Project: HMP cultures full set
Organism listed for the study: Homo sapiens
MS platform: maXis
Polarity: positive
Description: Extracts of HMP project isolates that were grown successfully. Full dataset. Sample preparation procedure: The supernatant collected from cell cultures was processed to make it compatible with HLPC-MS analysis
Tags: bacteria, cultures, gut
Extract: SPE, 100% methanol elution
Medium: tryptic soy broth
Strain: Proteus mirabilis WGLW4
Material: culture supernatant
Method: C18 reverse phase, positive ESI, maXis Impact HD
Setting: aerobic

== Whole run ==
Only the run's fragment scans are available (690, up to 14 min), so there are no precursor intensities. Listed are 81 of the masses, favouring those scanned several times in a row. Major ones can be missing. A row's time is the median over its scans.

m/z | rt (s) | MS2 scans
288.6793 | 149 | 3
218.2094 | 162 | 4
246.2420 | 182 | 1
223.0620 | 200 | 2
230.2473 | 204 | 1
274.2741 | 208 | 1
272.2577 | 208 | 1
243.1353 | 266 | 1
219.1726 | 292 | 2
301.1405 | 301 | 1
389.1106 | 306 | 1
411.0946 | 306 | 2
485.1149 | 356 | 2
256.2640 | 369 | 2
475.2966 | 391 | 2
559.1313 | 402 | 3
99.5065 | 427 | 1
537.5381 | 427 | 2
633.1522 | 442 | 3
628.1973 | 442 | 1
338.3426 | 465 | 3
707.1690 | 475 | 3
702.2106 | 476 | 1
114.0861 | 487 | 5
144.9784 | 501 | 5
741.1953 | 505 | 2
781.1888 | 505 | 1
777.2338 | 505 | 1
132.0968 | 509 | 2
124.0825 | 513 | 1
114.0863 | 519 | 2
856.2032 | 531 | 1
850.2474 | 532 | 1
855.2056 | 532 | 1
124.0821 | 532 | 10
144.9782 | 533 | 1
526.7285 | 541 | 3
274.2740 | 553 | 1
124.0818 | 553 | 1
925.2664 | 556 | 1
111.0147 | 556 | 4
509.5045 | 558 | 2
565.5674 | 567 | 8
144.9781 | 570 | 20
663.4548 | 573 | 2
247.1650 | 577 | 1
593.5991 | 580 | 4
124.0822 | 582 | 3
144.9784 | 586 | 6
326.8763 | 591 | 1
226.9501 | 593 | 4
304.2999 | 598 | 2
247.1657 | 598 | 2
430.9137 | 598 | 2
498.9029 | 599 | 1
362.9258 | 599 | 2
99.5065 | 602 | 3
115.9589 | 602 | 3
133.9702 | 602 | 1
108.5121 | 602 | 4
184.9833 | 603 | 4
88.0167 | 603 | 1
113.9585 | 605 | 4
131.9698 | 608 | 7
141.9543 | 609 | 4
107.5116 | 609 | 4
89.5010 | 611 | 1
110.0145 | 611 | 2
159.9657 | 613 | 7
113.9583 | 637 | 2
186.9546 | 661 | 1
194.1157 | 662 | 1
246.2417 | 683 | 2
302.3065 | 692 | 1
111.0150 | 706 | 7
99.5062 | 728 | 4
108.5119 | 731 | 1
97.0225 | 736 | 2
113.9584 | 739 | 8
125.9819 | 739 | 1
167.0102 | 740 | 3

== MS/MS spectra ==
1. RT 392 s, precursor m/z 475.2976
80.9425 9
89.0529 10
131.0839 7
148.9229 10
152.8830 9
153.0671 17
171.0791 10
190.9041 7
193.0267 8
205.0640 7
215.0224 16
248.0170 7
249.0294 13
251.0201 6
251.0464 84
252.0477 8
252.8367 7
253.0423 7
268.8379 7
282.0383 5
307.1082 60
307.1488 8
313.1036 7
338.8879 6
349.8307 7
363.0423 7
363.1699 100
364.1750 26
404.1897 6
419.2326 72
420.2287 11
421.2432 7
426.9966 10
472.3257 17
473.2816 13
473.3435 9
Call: C28H44O4P+; most likely C28H43O4P as [M+H]+. No structure assigned. Confidence 0.91. Class: Organic phosphoric acids and derivatives.
Chance of each structure for C28H43O4P [M+H]+:
  0.54 bis(2,4-ditert-butylphenyl) hydrogen phosphate, CC(C)(C)c1ccc(OP(=O)(O)Oc2ccc(C(C)(C)C)cc2C(C)(C)C)c(C(C)(C)C)c1
  0.46 not listed

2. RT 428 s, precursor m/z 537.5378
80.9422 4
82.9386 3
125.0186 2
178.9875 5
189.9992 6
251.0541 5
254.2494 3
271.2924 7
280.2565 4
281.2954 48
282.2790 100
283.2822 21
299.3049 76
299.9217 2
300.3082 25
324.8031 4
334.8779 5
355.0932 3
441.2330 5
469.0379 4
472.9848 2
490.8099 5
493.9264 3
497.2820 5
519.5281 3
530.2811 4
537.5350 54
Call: C34H69N2O2+; most likely C34H68N2O2 as [M+H]+. No structure assigned. This scan alone may not settle the call. Confidence 0.72.
Chance of each structure for C34H68N2O2 [M+H]+:
  0.21 N-[2-(hexadecanoylamino)ethyl]hexadecanamide, CCCCCCCCCCCCCCCC(=O)NCCNC(=O)CCCCCCCCCCCCCCC
  0.04 2-hexyl-N-[2-(2-hexyldecanoylamino)ethyl]decanamide, CCCCCCCCC(CCCCCC)C(=O)NCCNC(=O)C(CCCCCC)CCCCCCCC
  0.75 not listed

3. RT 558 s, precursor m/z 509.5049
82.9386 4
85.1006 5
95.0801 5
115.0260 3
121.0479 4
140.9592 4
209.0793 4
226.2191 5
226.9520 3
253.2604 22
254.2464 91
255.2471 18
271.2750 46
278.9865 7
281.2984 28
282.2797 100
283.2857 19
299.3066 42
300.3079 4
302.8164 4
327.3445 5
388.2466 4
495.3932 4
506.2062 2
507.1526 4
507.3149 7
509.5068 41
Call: C32H65N2O2+; most likely C32H64N2O2 as [M+H]+. No structure assigned. Confidence 0.92. Class: Fatty Acyls.
Chance of each structure for C32H64N2O2 [M+H]+:
  0.50 N-[2-(tetradecanoylamino)ethyl]hexadecanamide, CCCCCCCCCCCCCCCC(=O)NCCNC(=O)CCCCCCCCCCCCC
  0.50 not listed

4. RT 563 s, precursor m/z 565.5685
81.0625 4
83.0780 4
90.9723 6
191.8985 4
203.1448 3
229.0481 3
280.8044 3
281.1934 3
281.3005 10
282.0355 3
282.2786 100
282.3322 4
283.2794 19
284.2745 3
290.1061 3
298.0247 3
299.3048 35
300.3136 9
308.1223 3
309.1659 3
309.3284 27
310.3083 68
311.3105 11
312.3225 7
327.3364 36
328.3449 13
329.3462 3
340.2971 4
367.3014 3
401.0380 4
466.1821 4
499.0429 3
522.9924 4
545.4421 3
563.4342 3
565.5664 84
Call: Likely N-[2-(hexadecanoylamino)ethyl]octadecanamide, CCCCCCCCCCCCCCCCCC(=O)NCCNC(=O)CCCCCCCCCCCCCCC or a close isomer (C36H72N2O2, [M+H]+). Confidence 0.74. Class: Fatty Acyls. This scan alone may not settle the call.

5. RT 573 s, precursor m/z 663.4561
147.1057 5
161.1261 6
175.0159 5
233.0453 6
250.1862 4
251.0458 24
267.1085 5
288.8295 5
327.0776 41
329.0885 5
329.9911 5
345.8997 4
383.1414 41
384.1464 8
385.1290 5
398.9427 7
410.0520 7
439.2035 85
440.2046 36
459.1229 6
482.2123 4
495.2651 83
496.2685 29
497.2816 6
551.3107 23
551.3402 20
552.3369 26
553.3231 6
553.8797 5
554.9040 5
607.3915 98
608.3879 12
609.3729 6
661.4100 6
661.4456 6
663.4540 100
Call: Formula C42H63O4P, ion [M+H]+. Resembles Tris(2,4-di-tert-butylphenyl)phosphate (CC(C)(C)c1ccc(OP(=O)(Oc2ccc(C(C)(C)C)cc2C(C)(C)C)Oc2ccc(C(C)(C)C)cc2C(C)(C)C)c(C(C)(C)C)c1) but not peak for peak; possibly an isomer. Compound class: Organic acids and derivatives / Organic phosphoric acids and derivatives.

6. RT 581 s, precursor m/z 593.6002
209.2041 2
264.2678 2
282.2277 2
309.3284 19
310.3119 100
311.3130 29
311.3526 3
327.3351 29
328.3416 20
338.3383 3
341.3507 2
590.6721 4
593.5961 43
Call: Likely CCCCCCCCCCCCCCCCCC(=O)NCCNC(=O)CCCCCCCCCCCCCCCCC or a close isomer (C38H76N2O2, [M+H]+). Confidence 0.74. Class: Fatty Acyls.

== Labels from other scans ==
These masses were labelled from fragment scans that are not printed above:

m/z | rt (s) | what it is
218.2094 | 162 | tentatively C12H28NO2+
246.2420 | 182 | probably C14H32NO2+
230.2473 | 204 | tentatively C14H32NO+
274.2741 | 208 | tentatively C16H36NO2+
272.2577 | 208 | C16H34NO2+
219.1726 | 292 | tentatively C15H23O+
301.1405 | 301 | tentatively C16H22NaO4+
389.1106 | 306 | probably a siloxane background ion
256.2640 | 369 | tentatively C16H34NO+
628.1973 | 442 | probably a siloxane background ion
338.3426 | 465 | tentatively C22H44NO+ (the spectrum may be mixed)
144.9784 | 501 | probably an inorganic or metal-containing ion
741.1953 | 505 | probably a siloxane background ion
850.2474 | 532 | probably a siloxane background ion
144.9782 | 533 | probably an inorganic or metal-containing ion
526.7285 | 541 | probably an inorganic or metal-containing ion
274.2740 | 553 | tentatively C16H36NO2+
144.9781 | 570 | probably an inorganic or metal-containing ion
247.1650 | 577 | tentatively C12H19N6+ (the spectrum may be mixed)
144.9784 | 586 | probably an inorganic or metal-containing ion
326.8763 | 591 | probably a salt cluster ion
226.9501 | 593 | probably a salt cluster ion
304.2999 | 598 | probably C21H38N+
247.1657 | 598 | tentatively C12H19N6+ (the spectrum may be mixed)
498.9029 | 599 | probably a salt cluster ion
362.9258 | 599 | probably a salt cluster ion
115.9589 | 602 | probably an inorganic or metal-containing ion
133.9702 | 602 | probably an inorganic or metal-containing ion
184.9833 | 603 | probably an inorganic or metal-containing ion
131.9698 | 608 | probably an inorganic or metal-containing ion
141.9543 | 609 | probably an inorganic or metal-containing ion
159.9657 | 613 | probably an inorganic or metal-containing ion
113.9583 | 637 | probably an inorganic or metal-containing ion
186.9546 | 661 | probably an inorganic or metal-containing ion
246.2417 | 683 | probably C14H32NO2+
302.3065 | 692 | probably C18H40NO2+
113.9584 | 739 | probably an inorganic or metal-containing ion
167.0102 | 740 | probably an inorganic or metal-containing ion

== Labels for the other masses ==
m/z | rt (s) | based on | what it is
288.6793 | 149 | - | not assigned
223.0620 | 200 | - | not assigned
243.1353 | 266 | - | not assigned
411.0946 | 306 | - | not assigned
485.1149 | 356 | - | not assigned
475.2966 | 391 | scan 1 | probably C28H43O4P [M+H]+
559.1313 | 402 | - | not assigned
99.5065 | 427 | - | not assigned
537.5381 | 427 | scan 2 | probably C34H68N2O2 [M+H]+
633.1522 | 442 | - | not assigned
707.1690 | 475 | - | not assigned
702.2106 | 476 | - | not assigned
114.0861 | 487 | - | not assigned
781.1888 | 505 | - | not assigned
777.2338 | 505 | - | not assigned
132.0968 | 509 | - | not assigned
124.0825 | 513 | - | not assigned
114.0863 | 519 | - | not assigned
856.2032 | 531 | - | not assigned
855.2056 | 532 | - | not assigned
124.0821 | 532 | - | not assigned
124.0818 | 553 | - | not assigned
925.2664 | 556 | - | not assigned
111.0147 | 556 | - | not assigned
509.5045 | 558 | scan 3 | probably C32H64N2O2 [M+H]+
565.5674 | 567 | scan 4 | likely N-[2-(hexadecanoylamino)ethyl]octadecanamide or an isomer, C36H72N2O2 [M+H]+, usually a lab contaminant
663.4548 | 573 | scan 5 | tentatively Tris(2,4-di-tert-butylphenyl)phosphate or an isomer, C42H63O4P [M+H]+, usually a lab contaminant
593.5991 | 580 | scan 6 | likely CCCCCCCCCCCCCCCCCC(=O)NCCNC(=O)CCCCCCCCCCCCCCCCC or an isomer, C38H76N2O2 [M+H]+, usually a lab contaminant
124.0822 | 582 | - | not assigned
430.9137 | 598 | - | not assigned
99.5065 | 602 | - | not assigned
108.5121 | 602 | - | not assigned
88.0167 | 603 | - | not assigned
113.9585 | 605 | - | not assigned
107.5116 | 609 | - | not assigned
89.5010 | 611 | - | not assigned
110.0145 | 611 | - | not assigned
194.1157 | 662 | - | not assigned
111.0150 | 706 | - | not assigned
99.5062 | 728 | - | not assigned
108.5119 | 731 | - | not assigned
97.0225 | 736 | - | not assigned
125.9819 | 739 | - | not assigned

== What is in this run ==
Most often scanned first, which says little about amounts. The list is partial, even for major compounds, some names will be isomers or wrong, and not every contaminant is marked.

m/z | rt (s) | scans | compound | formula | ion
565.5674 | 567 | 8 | likely N-[2-(hexadecanoylamino)ethyl]octadecanamide or an isomer, usually a lab contaminant | C36H72N2O2 | [M+H]+
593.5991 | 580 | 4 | likely CCCCCCCCCCCCCCCCCC(=O)NCCNC(=O)CCCCCCCCCCCCCCCCC or an isomer, usually a lab contaminant | C38H76N2O2 | [M+H]+
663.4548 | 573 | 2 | tentatively Tris(2,4-di-tert-butylphenyl)phosphate or an isomer, usually a lab contaminant | C42H63O4P | [M+H]+